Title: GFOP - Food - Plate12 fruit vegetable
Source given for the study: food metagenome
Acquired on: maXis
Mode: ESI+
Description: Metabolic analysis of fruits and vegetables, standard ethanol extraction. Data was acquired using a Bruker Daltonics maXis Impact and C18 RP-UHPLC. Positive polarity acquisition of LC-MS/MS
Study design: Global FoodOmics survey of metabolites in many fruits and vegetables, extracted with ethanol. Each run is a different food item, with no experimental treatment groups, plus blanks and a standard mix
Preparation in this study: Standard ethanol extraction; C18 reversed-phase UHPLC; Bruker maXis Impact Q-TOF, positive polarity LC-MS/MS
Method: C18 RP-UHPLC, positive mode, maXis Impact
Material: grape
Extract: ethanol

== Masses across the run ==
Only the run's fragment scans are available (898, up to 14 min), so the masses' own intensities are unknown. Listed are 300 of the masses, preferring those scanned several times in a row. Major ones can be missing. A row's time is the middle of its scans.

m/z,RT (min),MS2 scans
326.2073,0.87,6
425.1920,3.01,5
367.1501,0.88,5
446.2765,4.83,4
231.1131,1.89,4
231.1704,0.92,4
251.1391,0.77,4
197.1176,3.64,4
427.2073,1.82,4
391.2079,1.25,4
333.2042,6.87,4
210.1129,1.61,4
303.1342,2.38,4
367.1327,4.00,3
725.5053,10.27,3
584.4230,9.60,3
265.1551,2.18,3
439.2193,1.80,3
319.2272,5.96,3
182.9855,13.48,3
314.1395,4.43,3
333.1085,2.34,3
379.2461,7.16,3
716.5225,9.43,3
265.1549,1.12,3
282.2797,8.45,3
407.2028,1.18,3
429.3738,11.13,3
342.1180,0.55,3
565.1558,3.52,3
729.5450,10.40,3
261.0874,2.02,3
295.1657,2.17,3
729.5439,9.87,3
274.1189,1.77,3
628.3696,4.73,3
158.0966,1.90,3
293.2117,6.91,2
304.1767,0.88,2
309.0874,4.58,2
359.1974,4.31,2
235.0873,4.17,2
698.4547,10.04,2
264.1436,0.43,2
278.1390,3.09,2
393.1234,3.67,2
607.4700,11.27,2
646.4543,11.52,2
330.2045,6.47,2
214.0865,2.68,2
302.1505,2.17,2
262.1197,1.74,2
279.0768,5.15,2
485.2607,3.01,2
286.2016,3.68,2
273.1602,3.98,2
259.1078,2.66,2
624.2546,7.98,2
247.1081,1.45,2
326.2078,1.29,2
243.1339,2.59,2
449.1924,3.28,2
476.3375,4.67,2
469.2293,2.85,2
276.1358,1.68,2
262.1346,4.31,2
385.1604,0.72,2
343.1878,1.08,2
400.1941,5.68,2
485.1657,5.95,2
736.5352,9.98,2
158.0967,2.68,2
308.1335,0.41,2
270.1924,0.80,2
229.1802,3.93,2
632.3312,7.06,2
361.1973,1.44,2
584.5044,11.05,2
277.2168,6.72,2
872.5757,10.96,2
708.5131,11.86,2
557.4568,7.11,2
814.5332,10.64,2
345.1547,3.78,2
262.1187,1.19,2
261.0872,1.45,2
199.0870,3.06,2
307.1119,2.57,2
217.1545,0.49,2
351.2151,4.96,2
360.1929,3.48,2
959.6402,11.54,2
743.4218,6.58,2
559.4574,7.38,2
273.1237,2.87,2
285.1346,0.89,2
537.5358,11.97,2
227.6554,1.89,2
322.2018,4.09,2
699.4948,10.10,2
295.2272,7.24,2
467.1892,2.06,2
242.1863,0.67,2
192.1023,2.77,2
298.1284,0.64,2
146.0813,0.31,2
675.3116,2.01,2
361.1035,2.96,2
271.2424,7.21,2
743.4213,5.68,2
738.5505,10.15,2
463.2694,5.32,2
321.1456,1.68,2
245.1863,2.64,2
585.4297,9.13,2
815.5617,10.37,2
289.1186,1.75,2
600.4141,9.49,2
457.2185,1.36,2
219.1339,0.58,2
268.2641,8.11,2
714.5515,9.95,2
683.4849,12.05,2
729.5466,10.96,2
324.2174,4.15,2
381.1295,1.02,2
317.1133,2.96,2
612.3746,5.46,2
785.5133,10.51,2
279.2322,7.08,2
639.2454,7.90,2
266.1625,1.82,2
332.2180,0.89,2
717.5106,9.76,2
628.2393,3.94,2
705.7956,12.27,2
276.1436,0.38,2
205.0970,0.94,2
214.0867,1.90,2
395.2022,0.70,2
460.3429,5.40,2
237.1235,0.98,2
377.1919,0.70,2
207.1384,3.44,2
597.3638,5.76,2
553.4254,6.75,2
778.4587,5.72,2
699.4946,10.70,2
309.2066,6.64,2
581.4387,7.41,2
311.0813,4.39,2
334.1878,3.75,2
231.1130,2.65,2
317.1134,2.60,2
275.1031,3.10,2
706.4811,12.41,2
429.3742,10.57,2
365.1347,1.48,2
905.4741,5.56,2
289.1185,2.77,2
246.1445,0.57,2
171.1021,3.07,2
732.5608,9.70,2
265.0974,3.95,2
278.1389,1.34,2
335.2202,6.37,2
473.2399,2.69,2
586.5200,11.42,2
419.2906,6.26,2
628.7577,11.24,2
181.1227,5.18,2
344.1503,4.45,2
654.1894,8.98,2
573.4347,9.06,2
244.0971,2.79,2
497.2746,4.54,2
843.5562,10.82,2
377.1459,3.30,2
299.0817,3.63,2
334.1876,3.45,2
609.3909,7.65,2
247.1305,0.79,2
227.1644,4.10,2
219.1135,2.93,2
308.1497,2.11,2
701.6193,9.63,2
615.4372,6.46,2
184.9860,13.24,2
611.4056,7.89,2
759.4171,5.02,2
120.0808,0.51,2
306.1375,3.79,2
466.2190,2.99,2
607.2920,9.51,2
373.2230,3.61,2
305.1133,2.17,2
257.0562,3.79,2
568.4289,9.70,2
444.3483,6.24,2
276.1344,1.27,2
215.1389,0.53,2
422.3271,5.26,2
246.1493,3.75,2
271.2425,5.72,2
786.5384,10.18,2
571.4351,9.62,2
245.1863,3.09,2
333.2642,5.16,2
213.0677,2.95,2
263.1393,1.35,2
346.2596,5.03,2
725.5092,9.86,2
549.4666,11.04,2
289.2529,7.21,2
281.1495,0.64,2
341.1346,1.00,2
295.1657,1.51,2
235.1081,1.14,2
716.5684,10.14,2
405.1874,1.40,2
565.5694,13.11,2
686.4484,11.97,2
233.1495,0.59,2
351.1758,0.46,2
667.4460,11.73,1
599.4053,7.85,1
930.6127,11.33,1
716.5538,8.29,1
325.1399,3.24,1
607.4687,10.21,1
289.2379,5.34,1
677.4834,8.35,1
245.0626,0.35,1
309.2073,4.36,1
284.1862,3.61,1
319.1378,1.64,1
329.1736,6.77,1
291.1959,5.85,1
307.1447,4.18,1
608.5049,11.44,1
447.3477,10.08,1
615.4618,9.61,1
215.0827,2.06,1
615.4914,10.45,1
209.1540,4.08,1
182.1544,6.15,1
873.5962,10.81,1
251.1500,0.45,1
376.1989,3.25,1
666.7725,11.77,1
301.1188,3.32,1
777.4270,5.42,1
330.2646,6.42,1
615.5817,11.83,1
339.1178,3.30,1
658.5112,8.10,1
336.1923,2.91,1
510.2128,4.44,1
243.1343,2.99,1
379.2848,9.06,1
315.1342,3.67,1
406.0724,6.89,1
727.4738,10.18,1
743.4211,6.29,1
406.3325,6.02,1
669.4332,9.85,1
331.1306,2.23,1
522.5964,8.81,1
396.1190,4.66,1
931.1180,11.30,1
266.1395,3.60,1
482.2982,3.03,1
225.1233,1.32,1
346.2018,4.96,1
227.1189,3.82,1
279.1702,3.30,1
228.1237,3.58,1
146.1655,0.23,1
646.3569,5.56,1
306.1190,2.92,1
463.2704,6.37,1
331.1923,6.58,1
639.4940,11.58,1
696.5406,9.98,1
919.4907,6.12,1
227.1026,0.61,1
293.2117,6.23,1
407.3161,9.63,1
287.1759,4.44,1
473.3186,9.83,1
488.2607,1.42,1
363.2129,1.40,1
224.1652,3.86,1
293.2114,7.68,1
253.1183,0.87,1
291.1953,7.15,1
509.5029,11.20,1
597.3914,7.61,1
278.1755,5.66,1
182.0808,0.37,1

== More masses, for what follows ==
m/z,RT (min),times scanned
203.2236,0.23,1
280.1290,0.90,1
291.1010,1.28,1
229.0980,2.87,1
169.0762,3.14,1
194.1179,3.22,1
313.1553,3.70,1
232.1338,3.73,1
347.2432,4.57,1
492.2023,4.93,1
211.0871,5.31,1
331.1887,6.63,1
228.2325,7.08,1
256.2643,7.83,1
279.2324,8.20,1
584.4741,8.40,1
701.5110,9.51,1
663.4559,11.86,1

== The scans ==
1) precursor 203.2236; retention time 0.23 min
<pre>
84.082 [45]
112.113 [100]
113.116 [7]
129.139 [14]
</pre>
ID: [M+H]+ of C10H26N4, probably Spermine, NCCCNCCCCNCCCN. Much of the strong signal is not assigned to this ion.

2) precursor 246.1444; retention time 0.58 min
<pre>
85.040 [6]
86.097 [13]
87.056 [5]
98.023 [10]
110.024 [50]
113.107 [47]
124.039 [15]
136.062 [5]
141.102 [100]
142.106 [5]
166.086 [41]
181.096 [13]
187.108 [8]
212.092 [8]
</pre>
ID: Tentatively Asn-Leu, CC(C)CC(NC(=O)C(N)CC(N)=O)C(=O)O or a related isomer (C10H19N3O4, [M+H]+). Class: Carboxylic acids and derivatives.

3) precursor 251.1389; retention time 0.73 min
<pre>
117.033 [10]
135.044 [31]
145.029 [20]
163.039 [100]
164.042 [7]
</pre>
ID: [M+H]+ of C13H18N2O3, probably Caffeoyl putrescin, NCCCCNC(=O)C=Cc1ccc(O)c(O)c1. Class: Cinnamic acids and derivatives.
Possible structures for C13H18N2O3 [M+H]+ (probability):
- Caffeoyl putrescin, NCCCCNC(=O)C=Cc1ccc(O)c(O)c1 88%
- not listed 12%

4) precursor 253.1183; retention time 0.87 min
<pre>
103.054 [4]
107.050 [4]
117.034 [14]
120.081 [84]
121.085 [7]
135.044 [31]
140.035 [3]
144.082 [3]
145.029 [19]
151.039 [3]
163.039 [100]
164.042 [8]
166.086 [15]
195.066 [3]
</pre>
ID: [M+H]+ of C12H16N2O4; probably Ser-phe, NC(CO)C(=O)NC(Cc1ccccc1)C(=O)O or a near isomer. Class: Carboxylic acids and derivatives.
Possible structures for C12H16N2O4 [M+H]+ (probability):
- Ser-phe, NC(CO)C(=O)NC(Cc1ccccc1)C(=O)O 44%
- not listed 56%

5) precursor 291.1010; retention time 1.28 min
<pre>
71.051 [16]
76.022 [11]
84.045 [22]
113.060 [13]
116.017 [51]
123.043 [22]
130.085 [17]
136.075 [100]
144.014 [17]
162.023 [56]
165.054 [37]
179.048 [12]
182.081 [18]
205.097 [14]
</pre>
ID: Tentatively CC=CSCC(NC(=O)CCC(N)C(=O)O)C(=O)O (C11H18N2O5S, [M+H]+). Class: Carboxylic acids and derivatives. This scan alone may not settle the call.
Possible structures for C11H18N2O5S [M+H]+ (probability):
- CC=CSCC(NC(=O)CCC(N)C(=O)O)C(=O)O 53%
- not listed 47%

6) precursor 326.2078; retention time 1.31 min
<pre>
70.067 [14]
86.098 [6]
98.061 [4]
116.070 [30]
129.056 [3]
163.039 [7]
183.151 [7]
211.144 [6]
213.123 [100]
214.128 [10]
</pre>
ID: Tentatively Ile-Pro-Pro, CCC(C)C(N)C(=O)N1CCCC1C(=O)N1CCCC1C(=O)O or a related isomer (C16H27N3O4, [M+H]+). Class: Polypeptides.
Possible structures for C16H27N3O4 [M+H]+ (probability):
- Ile-Pro-Pro, CCC(C)C(N)C(=O)N1CCCC1C(=O)N1CCCC1C(=O)O 34%
- Leu-Pro-Pro, CC(C)CC(N)C(=O)N1CCCC1C(=O)N1CCCC1C(=O)O 30%
- not listed 36%

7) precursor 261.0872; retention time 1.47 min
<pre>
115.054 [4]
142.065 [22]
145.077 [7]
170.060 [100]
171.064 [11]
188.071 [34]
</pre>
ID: Tentatively O=C(O)C1Cc2c([nH]c3ccccc23)C(C(=O)O)N1 (C13H12N2O4, [M+H]+).
Possible structures for C13H12N2O4 [M+H]+ (probability):
- O=C(O)C1Cc2c([nH]c3ccccc23)C(C(=O)O)N1 59%
- not listed 41%

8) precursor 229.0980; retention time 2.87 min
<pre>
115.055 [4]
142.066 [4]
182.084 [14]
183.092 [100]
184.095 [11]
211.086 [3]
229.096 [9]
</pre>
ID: [M+H]+ of C13H12N2O2, probably CC1=NC(C(=O)O)Cc2c1[nH]c1ccccc21.
Possible structures for C13H12N2O2 [M+H]+ (probability):
- CC1=NC(C(=O)O)Cc2c1[nH]c1ccccc21 72%
- not listed 28%

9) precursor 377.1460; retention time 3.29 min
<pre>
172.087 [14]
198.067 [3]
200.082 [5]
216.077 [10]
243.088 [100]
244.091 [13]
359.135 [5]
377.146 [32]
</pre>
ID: Putatively Riboflavin (C17H20N4O6, [M+H]+): Cc1cc2nc3c(=O)[nH]c(=O)nc-3n(CC(O)C(O)C(O)CO)c2cc1C. Compound class: Pteridines and derivatives.

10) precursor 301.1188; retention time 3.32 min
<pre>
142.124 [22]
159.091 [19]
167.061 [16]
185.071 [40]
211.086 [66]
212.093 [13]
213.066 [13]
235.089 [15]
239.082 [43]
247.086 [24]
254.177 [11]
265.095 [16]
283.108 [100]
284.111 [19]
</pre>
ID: Tentatively 3,4,5-trihydroxy-1-(9H-pyrido[3,4-b]indol-1-yl)pentan-1-one, O=C(CC(O)C(O)CO)c1nccc2c1[nH]c1ccccc12 (C16H16N2O4, [M+H]+). Class: Harmala alkaloids.
Possible structures for C16H16N2O4 [M+H]+ (probability):
- 3,4,5-trihydroxy-1-(9H-pyrido[3,4-b]indol-1-yl)pentan-1-one, O=C(CC(O)C(O)CO)c1nccc2c1[nH]c1ccccc12 59%
- 3,4,5-trihydroxy-2-(9H-pyrido[3,4-b]indol-1-yl)pentanal, O=CC(c1nccc2c1[nH]c1ccccc12)C(O)C(O)CO 3%
- not listed 38%

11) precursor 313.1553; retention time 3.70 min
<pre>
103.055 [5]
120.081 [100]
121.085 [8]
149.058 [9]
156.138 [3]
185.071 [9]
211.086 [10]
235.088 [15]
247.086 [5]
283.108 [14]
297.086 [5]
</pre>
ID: Tentatively Phe-Phe, NC(Cc1ccccc1)C(=O)NC(Cc1ccccc1)C(=O)O or a related isomer (C18H20N2O3, [M+H]+). Class: Carboxylic acids and derivatives.

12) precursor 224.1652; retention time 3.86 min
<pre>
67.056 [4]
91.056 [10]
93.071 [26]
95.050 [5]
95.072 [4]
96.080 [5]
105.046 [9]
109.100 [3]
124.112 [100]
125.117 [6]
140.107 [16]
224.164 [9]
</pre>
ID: Tentatively Tropigline, CC=C(C)C(=O)OC1CC2CCC(C1)N2C (C13H21NO2, [M+H]+). Class: Tropane alkaloids.
Possible structures for C13H21NO2 [M+H]+ (probability):
- Tropigline, CC=C(C)C(=O)OC1CC2CCC(C1)N2C 58%
- CC=C(C)C(=O)OC12CCCC(CC1)N2C 5%
- not listed 37%

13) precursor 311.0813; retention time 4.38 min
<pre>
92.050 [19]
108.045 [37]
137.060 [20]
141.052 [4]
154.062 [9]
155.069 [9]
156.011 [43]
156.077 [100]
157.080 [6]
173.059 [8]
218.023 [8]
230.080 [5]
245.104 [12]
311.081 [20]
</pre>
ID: [M+H]+ of C12H14N4O4S, probably Sulfadimethoxine, COc1cc(NS(=O)(=O)c2ccc(N)cc2)nc(OC)n1. Class: Benzene and substituted derivatives.
Possible structures for C12H14N4O4S [M+H]+ (probability):
- Sulfadimethoxine, COc1cc(NS(=O)(=O)c2ccc(N)cc2)nc(OC)n1 79%
- sulphamoprine, COc1cc(OC)nc(NS(=O)(=O)c2ccc(N)cc2)n1 9%
- Sulfadoxine, COc1ncnc(NS(=O)(=O)c2ccc(N)cc2)c1OC 5%
- not listed 7%

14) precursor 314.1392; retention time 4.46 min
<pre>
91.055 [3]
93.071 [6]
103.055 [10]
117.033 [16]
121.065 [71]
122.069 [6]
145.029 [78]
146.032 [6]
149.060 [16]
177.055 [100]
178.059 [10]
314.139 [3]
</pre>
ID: Neutral formula C18H19NO4 ([M+H]+); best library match feruloyltyramine, SMILES COc1cc(C=CC(=O)NCCc2ccc(O)cc2)ccc1O. Class: Phenols.

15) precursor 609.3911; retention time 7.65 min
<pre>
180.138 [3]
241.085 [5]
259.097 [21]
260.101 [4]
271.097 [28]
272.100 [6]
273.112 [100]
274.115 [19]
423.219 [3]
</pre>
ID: Tentatively COc1cc(CNC(=O)CCCCC=CC(C)C)cc(-c2cc(CNC(=O)CCCCC=CC(C)C)cc(OC)c2O)c1O (C36H52N2O6, [M+H]+).
Possible structures for C36H52N2O6 [M+H]+ (probability):
- COc1cc(CNC(=O)CCCCC=CC(C)C)cc(-c2cc(CNC(=O)CCCCC=CC(C)C)cc(OC)c2O)c1O 54%
- COc1c(O)ccc(CNC(=O)CCCCC=CC(C)C)c1-c1c(CNC(=O)CCCCC=CC(C)C)ccc(O)c1OC 6%
- COc1cc(CNC(=O)CCCCC=CC(C)C)cc(-c2c(CNC(=O)CCCCC=CC(C)C)ccc(O)c2OC)c1O 6%
- COc1cc(CNC(=O)CCCCC=CC(C)C)ccc1Oc1cc(CNC(=O)CCCCC=CC(C)C)cc(OC)c1O 5%
- not listed 29%

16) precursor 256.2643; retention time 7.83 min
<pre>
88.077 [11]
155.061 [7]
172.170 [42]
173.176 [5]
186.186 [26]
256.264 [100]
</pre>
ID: Tentatively N-hexyldecanamide, CCCCCCCCCC(=O)NCCCCCC or a related isomer (C16H33NO, [M+H]+). Class: Fatty Acyls.
Possible structures for C16H33NO [M+H]+ (probability):
- N-hexyldecanamide, CCCCCCCCCC(=O)NCCCCCC 42%
- amylamine-C11:0, CCCCCCCCCCC(=O)NCCCCC 6%
- not listed 52%

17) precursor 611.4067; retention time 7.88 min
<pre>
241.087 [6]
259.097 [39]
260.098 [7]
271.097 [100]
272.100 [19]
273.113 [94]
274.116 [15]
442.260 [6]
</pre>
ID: [M+H]+ of C36H54N2O6, probably 6'',7''-dihydro-5',5'''-dicapsaicin, COc1cc(CNC(=O)CCCCC=CC(C)C)cc(-c2cc(CNC(=O)CCCCCCC(C)C)cc(OC)c2O)c1O. Class: Benzene and substituted derivatives.
Possible structures for C36H54N2O6 [M+H]+ (probability):
- 6'',7''-dihydro-5',5'''-dicapsaicin, COc1cc(CNC(=O)CCCCC=CC(C)C)cc(-c2cc(CNC(=O)CCCCCCC(C)C)cc(OC)c2O)c1O 72%
- not listed 28%

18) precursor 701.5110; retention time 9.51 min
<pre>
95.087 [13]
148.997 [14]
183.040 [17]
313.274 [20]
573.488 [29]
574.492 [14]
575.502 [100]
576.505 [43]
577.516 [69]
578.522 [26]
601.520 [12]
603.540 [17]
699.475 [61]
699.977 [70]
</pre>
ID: Tentatively 1-palmitoyl-2-linoleoyl-glycero-3-phosphoethanol, CCCCCC=CCC=CCCCCCCCC(=O)OC(COC(=O)CCCCCCCCCCCCCCC)COP(=O)(O)OCC or a related isomer (C39H73O8P, [M+H]+).

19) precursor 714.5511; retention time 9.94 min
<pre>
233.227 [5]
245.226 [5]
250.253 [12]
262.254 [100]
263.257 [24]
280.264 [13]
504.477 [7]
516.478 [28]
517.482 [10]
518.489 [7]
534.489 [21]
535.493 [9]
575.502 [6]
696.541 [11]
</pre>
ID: A weak lead: HexCer 34:2;O3, C40H75NO9, [M+H]+.

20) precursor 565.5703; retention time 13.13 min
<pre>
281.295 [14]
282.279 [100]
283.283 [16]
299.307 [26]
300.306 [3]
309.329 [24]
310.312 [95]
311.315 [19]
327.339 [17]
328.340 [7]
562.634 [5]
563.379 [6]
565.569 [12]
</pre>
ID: Tentatively N-[2-(hexadecanoylamino)ethyl]octadecanamide, CCCCCCCCCCCCCCCCCC(=O)NCCNC(=O)CCCCCCCCCCCCCCC or a related isomer (C36H72N2O2, [M+H]+). Class: Fatty Acyls.

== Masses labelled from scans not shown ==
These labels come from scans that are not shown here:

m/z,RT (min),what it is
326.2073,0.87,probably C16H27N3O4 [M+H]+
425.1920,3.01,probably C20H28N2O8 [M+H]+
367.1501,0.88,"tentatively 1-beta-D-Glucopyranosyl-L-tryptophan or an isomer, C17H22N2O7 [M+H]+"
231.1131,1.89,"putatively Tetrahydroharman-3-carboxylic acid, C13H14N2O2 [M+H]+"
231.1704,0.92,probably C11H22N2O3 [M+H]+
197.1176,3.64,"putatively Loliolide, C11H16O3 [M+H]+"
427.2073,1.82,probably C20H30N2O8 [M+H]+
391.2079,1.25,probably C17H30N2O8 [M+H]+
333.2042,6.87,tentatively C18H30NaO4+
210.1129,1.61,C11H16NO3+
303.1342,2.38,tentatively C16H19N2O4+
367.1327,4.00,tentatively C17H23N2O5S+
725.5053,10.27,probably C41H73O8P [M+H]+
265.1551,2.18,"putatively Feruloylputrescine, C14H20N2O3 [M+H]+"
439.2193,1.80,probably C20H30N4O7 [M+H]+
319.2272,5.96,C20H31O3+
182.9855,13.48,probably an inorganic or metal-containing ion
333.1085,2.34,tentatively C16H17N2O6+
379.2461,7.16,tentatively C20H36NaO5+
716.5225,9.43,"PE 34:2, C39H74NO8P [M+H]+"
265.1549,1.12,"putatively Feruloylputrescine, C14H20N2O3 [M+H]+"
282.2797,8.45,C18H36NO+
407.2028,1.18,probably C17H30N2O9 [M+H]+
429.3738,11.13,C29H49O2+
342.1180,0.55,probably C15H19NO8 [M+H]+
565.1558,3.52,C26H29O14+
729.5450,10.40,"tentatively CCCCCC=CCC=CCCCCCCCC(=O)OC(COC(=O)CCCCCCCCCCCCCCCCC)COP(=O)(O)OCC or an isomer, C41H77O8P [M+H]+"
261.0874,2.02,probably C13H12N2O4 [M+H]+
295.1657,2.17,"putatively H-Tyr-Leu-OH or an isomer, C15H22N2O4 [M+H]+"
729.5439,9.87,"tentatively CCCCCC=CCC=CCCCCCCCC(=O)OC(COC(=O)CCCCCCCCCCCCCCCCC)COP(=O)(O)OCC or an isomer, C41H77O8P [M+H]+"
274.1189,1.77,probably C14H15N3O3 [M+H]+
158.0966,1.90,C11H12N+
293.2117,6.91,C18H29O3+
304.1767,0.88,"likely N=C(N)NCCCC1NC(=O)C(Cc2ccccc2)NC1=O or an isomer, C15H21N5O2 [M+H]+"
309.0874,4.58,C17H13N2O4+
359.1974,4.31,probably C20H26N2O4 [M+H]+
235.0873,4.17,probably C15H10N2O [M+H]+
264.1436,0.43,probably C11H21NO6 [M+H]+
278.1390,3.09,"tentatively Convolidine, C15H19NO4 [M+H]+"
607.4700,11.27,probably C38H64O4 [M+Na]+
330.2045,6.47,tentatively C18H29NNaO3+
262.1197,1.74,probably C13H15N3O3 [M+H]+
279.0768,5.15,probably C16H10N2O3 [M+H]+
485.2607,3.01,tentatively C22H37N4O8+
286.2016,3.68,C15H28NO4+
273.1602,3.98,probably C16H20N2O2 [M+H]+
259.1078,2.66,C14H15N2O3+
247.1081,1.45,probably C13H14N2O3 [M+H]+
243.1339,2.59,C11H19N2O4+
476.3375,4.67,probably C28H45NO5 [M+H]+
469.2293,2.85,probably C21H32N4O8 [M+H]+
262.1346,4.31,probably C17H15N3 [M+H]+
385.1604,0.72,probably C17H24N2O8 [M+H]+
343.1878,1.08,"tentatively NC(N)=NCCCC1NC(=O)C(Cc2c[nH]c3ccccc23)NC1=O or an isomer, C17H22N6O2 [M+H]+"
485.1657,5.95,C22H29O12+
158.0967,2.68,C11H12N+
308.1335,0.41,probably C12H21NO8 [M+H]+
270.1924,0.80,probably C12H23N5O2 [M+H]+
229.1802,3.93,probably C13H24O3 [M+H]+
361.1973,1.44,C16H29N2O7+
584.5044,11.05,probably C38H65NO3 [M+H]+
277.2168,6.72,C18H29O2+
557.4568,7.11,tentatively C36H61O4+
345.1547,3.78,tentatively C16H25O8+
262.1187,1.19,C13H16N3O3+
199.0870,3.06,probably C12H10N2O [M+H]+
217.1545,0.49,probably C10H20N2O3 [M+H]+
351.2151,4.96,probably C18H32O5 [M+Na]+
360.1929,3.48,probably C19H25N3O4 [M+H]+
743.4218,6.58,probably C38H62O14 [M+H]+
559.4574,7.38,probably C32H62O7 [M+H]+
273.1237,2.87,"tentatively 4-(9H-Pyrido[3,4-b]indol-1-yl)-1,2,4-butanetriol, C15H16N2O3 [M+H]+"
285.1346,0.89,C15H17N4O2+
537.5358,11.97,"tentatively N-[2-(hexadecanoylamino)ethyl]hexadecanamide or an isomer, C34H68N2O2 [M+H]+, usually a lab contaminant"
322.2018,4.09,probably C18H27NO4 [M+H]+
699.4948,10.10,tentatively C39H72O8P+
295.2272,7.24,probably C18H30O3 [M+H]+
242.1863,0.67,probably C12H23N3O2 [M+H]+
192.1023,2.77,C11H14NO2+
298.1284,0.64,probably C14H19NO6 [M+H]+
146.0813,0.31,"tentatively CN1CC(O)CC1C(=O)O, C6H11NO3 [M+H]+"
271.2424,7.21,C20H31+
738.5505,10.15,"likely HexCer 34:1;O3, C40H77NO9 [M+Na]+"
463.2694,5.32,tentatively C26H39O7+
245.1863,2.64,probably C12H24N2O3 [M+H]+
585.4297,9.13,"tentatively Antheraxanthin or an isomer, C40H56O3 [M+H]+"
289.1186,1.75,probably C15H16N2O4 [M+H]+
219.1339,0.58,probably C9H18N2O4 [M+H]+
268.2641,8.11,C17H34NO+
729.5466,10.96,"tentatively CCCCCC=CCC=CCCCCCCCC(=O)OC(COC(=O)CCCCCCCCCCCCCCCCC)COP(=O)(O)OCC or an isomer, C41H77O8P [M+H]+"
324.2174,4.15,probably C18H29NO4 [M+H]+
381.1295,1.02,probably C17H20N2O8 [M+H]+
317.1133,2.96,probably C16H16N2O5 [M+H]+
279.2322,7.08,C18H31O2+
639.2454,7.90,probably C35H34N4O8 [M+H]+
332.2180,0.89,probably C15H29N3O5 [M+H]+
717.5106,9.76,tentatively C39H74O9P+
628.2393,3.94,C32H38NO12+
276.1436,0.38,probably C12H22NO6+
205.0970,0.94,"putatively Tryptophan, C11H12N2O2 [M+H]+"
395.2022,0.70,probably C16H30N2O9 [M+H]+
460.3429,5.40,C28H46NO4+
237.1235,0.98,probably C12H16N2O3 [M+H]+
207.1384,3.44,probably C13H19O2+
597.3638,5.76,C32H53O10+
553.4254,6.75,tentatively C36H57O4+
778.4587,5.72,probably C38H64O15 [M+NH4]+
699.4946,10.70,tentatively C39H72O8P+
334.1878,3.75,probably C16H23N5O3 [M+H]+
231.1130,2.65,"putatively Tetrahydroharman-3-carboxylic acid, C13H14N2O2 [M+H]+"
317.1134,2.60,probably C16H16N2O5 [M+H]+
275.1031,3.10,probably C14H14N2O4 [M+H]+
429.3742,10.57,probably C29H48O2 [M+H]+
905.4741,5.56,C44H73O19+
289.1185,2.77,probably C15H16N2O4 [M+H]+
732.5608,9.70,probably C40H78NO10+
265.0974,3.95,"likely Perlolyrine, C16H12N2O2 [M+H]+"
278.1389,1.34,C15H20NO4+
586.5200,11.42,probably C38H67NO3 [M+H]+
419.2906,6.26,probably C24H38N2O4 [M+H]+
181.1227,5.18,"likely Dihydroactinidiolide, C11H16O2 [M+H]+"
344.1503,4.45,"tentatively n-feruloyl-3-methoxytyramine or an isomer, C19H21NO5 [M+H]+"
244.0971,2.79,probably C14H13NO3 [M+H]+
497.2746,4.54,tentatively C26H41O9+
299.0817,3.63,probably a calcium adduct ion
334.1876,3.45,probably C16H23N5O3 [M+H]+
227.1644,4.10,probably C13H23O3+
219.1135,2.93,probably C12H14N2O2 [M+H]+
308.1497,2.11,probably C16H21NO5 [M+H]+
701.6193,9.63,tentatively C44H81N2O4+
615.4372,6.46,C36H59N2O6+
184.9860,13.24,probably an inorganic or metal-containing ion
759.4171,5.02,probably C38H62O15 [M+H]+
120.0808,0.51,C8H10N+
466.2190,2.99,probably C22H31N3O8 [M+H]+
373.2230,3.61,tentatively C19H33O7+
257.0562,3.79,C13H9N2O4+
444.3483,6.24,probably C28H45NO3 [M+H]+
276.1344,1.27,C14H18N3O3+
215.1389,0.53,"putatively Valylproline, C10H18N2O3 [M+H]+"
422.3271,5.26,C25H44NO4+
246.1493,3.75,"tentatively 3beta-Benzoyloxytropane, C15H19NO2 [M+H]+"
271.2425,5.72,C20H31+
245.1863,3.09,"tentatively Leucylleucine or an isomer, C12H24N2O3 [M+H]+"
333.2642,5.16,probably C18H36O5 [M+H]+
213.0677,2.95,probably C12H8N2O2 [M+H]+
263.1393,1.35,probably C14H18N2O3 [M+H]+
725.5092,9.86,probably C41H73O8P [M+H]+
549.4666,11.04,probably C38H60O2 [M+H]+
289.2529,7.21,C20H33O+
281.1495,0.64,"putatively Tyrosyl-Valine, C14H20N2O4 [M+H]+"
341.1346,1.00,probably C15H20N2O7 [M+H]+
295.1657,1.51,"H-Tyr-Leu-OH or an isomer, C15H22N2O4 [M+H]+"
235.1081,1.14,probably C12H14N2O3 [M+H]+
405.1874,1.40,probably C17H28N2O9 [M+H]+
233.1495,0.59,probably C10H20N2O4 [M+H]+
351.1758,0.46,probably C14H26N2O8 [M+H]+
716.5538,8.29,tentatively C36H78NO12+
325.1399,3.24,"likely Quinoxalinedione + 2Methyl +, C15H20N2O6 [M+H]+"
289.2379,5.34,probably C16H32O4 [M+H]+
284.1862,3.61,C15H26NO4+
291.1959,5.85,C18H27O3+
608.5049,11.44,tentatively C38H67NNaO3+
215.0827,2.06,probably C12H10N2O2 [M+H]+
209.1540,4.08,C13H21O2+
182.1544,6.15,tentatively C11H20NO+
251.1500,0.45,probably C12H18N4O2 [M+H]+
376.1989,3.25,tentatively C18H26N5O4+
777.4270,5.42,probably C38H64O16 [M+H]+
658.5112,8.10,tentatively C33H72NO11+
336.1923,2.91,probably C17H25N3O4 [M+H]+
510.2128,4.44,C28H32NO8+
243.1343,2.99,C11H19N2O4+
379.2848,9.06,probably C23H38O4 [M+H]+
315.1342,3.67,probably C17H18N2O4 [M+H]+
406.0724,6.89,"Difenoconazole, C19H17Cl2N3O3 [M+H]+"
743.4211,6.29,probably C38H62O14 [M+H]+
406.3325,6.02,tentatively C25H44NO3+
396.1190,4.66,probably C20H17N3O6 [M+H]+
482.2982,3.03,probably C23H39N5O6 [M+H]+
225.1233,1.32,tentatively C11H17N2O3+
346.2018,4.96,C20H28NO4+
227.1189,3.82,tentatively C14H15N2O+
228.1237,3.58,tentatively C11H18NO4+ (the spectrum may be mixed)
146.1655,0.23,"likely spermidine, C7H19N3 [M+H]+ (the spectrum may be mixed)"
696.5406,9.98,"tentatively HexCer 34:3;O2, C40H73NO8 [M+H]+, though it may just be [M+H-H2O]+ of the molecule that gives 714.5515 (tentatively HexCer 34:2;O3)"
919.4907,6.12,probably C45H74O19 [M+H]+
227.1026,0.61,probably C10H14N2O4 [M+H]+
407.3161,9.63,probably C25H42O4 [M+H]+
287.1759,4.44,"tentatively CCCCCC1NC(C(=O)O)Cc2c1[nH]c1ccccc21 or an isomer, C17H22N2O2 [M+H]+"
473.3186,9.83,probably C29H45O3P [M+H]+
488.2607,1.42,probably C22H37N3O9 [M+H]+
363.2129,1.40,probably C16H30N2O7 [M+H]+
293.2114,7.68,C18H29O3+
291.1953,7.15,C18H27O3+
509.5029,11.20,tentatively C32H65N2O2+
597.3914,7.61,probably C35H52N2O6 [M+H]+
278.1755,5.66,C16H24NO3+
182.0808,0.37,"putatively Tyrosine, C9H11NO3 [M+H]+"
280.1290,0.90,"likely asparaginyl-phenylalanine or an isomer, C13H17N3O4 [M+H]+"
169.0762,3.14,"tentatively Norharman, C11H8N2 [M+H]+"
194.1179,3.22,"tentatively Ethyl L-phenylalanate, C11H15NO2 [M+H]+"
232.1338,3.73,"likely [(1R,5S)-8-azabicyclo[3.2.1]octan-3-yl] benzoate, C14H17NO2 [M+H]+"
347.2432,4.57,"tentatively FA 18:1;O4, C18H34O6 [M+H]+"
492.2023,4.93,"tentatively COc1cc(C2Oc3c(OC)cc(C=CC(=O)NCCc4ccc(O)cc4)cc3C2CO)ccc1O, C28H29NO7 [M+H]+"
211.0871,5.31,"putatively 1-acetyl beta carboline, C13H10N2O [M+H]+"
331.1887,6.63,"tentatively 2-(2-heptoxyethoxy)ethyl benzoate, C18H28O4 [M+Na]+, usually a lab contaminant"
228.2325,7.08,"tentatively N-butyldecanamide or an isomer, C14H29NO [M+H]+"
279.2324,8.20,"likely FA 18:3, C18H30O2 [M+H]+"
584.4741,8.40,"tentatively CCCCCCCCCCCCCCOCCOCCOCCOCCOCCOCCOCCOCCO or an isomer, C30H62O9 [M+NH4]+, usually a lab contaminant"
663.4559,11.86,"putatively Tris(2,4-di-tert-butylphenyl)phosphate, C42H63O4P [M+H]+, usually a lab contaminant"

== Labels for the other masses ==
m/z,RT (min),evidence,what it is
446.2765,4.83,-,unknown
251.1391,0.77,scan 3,"likely Caffeoyl putrescin, C13H18N2O3 [M+H]+"
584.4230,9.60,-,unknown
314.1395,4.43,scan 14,"putatively feruloyltyramine, C18H19NO4 [M+H]+"
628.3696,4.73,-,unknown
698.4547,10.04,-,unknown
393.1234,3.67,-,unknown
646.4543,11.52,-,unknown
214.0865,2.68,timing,probably [M+H-NH3]+ of the molecule that gives 231.1130 (putatively Tetrahydroharman-3-carboxylic acid)
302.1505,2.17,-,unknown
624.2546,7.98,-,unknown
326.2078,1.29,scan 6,"tentatively Ile-Pro-Pro or an isomer, C16H27N3O4 [M+H]+"
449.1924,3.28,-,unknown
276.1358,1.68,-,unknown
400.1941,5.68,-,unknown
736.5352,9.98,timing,probably [M+Na]+ of the molecule that gives 714.5515 (tentatively HexCer 34:2;O3)
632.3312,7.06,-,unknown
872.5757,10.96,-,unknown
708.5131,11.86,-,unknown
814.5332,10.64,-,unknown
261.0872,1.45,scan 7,"tentatively O=C(O)C1Cc2c([nH]c3ccccc23)C(C(=O)O)N1, C13H12N2O4 [M+H]+"
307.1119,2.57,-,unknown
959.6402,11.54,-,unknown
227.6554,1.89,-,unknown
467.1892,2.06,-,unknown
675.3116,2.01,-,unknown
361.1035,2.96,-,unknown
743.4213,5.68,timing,probably [M+H-H2O]+ of the molecule that gives 778.4587 (C38H64O15)
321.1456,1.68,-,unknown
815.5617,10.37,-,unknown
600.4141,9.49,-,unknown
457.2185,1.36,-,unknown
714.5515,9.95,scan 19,"tentatively HexCer 34:2;O3, C40H75NO9 [M+H]+"
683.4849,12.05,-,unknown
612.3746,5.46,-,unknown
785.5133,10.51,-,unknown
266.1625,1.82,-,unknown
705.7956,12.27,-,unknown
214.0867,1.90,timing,probably [M+H-NH3]+ of the molecule that gives 231.1131 (putatively Tetrahydroharman-3-carboxylic acid)
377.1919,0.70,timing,probably [M+H-H2O]+ of the molecule that gives 395.2022 (C16H30N2O9)
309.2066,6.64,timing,"probably [M+H]+ of the molecule that gives 331.1887 (tentatively 2-(2-heptoxyethoxy)ethyl benzoate), usually a lab contaminant"
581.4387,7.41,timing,probably [M+Na]+ of the molecule that gives 559.4574 (C32H62O7)
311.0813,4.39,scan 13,"likely Sulfadimethoxine, C12H14N4O4S [M+H]+, often an added standard"
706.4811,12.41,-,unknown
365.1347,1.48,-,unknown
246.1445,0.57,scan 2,"tentatively Asn-Leu or an isomer, C10H19N3O4 [M+H]+"
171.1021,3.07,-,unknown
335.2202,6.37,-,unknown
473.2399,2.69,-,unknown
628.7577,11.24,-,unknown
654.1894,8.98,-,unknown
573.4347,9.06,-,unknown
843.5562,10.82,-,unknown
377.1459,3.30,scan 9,"putatively Riboflavin, C17H20N4O6 [M+H]+"
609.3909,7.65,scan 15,"tentatively COc1cc(CNC(=O)CCCCC=CC(C)C)cc(-c2cc(CNC(=O)CCCCC=CC(C)C)cc(OC)c2O)c1O, C36H52N2O6 [M+H]+"
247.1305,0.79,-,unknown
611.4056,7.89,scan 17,"likely 6'',7''-dihydro-5',5'''-dicapsaicin, C36H54N2O6 [M+H]+"
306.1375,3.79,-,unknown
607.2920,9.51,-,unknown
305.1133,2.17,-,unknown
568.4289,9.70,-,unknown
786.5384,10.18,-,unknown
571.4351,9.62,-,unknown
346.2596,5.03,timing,probably [M+NH4]+ of the molecule that gives 351.2151 (C18H32O5)
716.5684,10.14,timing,probably [M+H]+ of the molecule that gives 738.5505 (likely HexCer 34:1;O3)
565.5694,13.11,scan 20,"tentatively N-[2-(hexadecanoylamino)ethyl]octadecanamide or an isomer, C36H72N2O2 [M+H]+, usually a lab contaminant"
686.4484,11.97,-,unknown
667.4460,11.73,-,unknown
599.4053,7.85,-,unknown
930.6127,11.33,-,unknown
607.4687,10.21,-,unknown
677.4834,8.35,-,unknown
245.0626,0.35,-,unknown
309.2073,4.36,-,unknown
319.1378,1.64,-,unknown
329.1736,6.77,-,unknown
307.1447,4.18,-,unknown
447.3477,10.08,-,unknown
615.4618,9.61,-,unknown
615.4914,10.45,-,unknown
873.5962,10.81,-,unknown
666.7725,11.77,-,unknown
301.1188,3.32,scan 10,"tentatively 3,4,5-trihydroxy-1-(9H-pyrido[3,4-b]indol-1-yl)pentan-1-one, C16H16N2O4 [M+H]+"
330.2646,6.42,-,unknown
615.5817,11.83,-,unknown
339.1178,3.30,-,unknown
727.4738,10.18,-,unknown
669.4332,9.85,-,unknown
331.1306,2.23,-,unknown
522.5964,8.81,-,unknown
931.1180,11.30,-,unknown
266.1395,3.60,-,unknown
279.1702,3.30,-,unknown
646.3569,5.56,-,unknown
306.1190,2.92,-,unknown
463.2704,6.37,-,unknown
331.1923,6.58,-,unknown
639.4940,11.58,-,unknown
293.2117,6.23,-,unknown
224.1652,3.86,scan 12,"tentatively Tropigline, C13H21NO2 [M+H]+"
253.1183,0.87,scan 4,"likely Ser-phe or an isomer, C12H16N2O4 [M+H]+"
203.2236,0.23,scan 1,"likely Spermine, C10H26N4 [M+H]+ (the spectrum may be mixed)"
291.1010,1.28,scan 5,"tentatively CC=CSCC(NC(=O)CCC(N)C(=O)O)C(=O)O, C11H18N2O5S [M+H]+"
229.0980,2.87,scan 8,"likely CC1=NC(C(=O)O)Cc2c1[nH]c1ccccc21, C13H12N2O2 [M+H]+"
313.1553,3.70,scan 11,"tentatively Phe-Phe or an isomer, C18H20N2O3 [M+H]+"
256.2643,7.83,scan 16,"tentatively N-hexyldecanamide or an isomer, C16H33NO [M+H]+"
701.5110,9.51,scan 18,"tentatively 1-palmitoyl-2-linoleoyl-glycero-3-phosphoethanol or an isomer, C39H73O8P [M+H]+"

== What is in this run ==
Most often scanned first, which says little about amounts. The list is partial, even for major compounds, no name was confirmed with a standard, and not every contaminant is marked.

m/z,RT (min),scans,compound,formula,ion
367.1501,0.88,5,tentatively 1-beta-D-Glucopyranosyl-L-tryptophan or an isomer,C17H22N2O7,[M+H]+
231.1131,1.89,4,putatively Tetrahydroharman-3-carboxylic acid,C13H14N2O2,[M+H]+
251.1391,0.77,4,likely Caffeoyl putrescin,C13H18N2O3,[M+H]+
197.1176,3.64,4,putatively Loliolide,C11H16O3,[M+H]+
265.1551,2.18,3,putatively Feruloylputrescine,C14H20N2O3,[M+H]+
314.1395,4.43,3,putatively feruloyltyramine,C18H19NO4,[M+H]+
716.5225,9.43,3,PE 34:2,C39H74NO8P,[M+H]+
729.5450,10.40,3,tentatively CCCCCC=CCC=CCCCCCCCC(=O)OC(COC(=O)CCCCCCCCCCCCCCCCC)COP(=O)(O)OCC or an isomer,C41H77O8P,[M+H]+
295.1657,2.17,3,putatively H-Tyr-Leu-OH or an isomer,C15H22N2O4,[M+H]+
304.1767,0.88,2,likely N=C(N)NCCCC1NC(=O)C(Cc2ccccc2)NC1=O or an isomer,C15H21N5O2,[M+H]+
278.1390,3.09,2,tentatively Convolidine,C15H19NO4,[M+H]+
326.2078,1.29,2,tentatively Ile-Pro-Pro or an isomer,C16H27N3O4,[M+H]+
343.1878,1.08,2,tentatively NC(N)=NCCCC1NC(=O)C(Cc2c[nH]c3ccccc23)NC1=O or an isomer,C17H22N6O2,[M+H]+
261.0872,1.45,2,tentatively O=C(O)C1Cc2c([nH]c3ccccc23)C(C(=O)O)N1,C13H12N2O4,[M+H]+
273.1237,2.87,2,"tentatively 4-(9H-Pyrido[3,4-b]indol-1-yl)-1,2,4-butanetriol",C15H16N2O3,[M+H]+
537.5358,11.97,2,"tentatively N-[2-(hexadecanoylamino)ethyl]hexadecanamide or an isomer, usually a lab contaminant",C34H68N2O2,[M+H]+
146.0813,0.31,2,tentatively CN1CC(O)CC1C(=O)O,C6H11NO3,[M+H]+
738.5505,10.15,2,likely HexCer 34:1;O3,C40H77NO9,[M+Na]+
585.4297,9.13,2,tentatively Antheraxanthin or an isomer,C40H56O3,[M+H]+
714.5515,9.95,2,tentatively HexCer 34:2;O3,C40H75NO9,[M+H]+
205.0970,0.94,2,putatively Tryptophan,C11H12N2O2,[M+H]+
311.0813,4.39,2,"likely Sulfadimethoxine, often an added standard",C12H14N4O4S,[M+H]+
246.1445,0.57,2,tentatively Asn-Leu or an isomer,C10H19N3O4,[M+H]+
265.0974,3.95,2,likely Perlolyrine,C16H12N2O2,[M+H]+
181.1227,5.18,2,likely Dihydroactinidiolide,C11H16O2,[M+H]+
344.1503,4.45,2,tentatively n-feruloyl-3-methoxytyramine or an isomer,C19H21NO5,[M+H]+
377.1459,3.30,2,putatively Riboflavin,C17H20N4O6,[M+H]+
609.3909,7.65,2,tentatively COc1cc(CNC(=O)CCCCC=CC(C)C)cc(-c2cc(CNC(=O)CCCCC=CC(C)C)cc(OC)c2O)c1O,C36H52N2O6,[M+H]+
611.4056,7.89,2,"likely 6'',7''-dihydro-5',5'''-dicapsaicin",C36H54N2O6,[M+H]+
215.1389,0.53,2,putatively Valylproline,C10H18N2O3,[M+H]+
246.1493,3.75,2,tentatively 3beta-Benzoyloxytropane,C15H19NO2,[M+H]+
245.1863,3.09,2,tentatively Leucylleucine or an isomer,C12H24N2O3,[M+H]+
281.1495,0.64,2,putatively Tyrosyl-Valine,C14H20N2O4,[M+H]+
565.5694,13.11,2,"tentatively N-[2-(hexadecanoylamino)ethyl]octadecanamide or an isomer, usually a lab contaminant",C36H72N2O2,[M+H]+
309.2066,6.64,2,"tentatively 2-(2-heptoxyethoxy)ethyl benzoate, usually a lab contaminant",C18H28O4,probably [M+H]+
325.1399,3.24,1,likely Quinoxalinedione + 2Methyl +,C15H20N2O6,[M+H]+
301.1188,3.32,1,"tentatively 3,4,5-trihydroxy-1-(9H-pyrido[3,4-b]indol-1-yl)pentan-1-one",C16H16N2O4,[M+H]+
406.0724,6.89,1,Difenoconazole,C19H17Cl2N3O3,[M+H]+
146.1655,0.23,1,likely spermidine (the spectrum may be mixed),C7H19N3,[M+H]+
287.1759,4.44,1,tentatively CCCCCC1NC(C(=O)O)Cc2c1[nH]c1ccccc21 or an isomer,C17H22N2O2,[M+H]+
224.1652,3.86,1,tentatively Tropigline,C13H21NO2,[M+H]+
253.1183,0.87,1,likely Ser-phe or an isomer,C12H16N2O4,[M+H]+
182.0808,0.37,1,putatively Tyrosine,C9H11NO3,[M+H]+
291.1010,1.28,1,tentatively CC=CSCC(NC(=O)CCC(N)C(=O)O)C(=O)O,C11H18N2O5S,[M+H]+
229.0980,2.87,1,likely CC1=NC(C(=O)O)Cc2c1[nH]c1ccccc21,C13H12N2O2,[M+H]+
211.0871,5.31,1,putatively 1-acetyl beta carboline,C13H10N2O,[M+H]+
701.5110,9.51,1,tentatively 1-palmitoyl-2-linoleoyl-glycero-3-phosphoethanol or an isomer,C39H73O8P,[M+H]+
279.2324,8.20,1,likely FA 18:3,C18H30O2,[M+H]+
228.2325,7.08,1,tentatively N-butyldecanamide or an isomer,C14H29NO,[M+H]+
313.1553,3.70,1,tentatively Phe-Phe or an isomer,C18H20N2O3,[M+H]+
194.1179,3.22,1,tentatively Ethyl L-phenylalanate,C11H15NO2,[M+H]+
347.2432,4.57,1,tentatively FA 18:1;O4,C18H34O6,[M+H]+
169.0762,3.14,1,tentatively Norharman,C11H8N2,[M+H]+
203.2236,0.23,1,likely Spermine (the spectrum may be mixed),C10H26N4,[M+H]+
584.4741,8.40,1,"tentatively CCCCCCCCCCCCCCOCCOCCOCCOCCOCCOCCOCCOCCO or an isomer, usually a lab contaminant",C30H62O9,[M+NH4]+
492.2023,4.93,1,tentatively COc1cc(C2Oc3c(OC)cc(C=CC(=O)NCCc4ccc(O)cc4)cc3C2CO)ccc1O,C28H29NO7,[M+H]+
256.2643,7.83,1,tentatively N-hexyldecanamide or an isomer,C16H33NO,[M+H]+
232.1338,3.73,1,"likely [(1R,5S)-8-azabicyclo[3.2.1]octan-3-yl] benzoate",C14H17NO2,[M+H]+
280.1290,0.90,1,likely asparaginyl-phenylalanine or an isomer,C13H17N3O4,[M+H]+
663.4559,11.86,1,"putatively Tris(2,4-di-tert-butylphenyl)phosphate, usually a lab contaminant",C42H63O4P,[M+H]+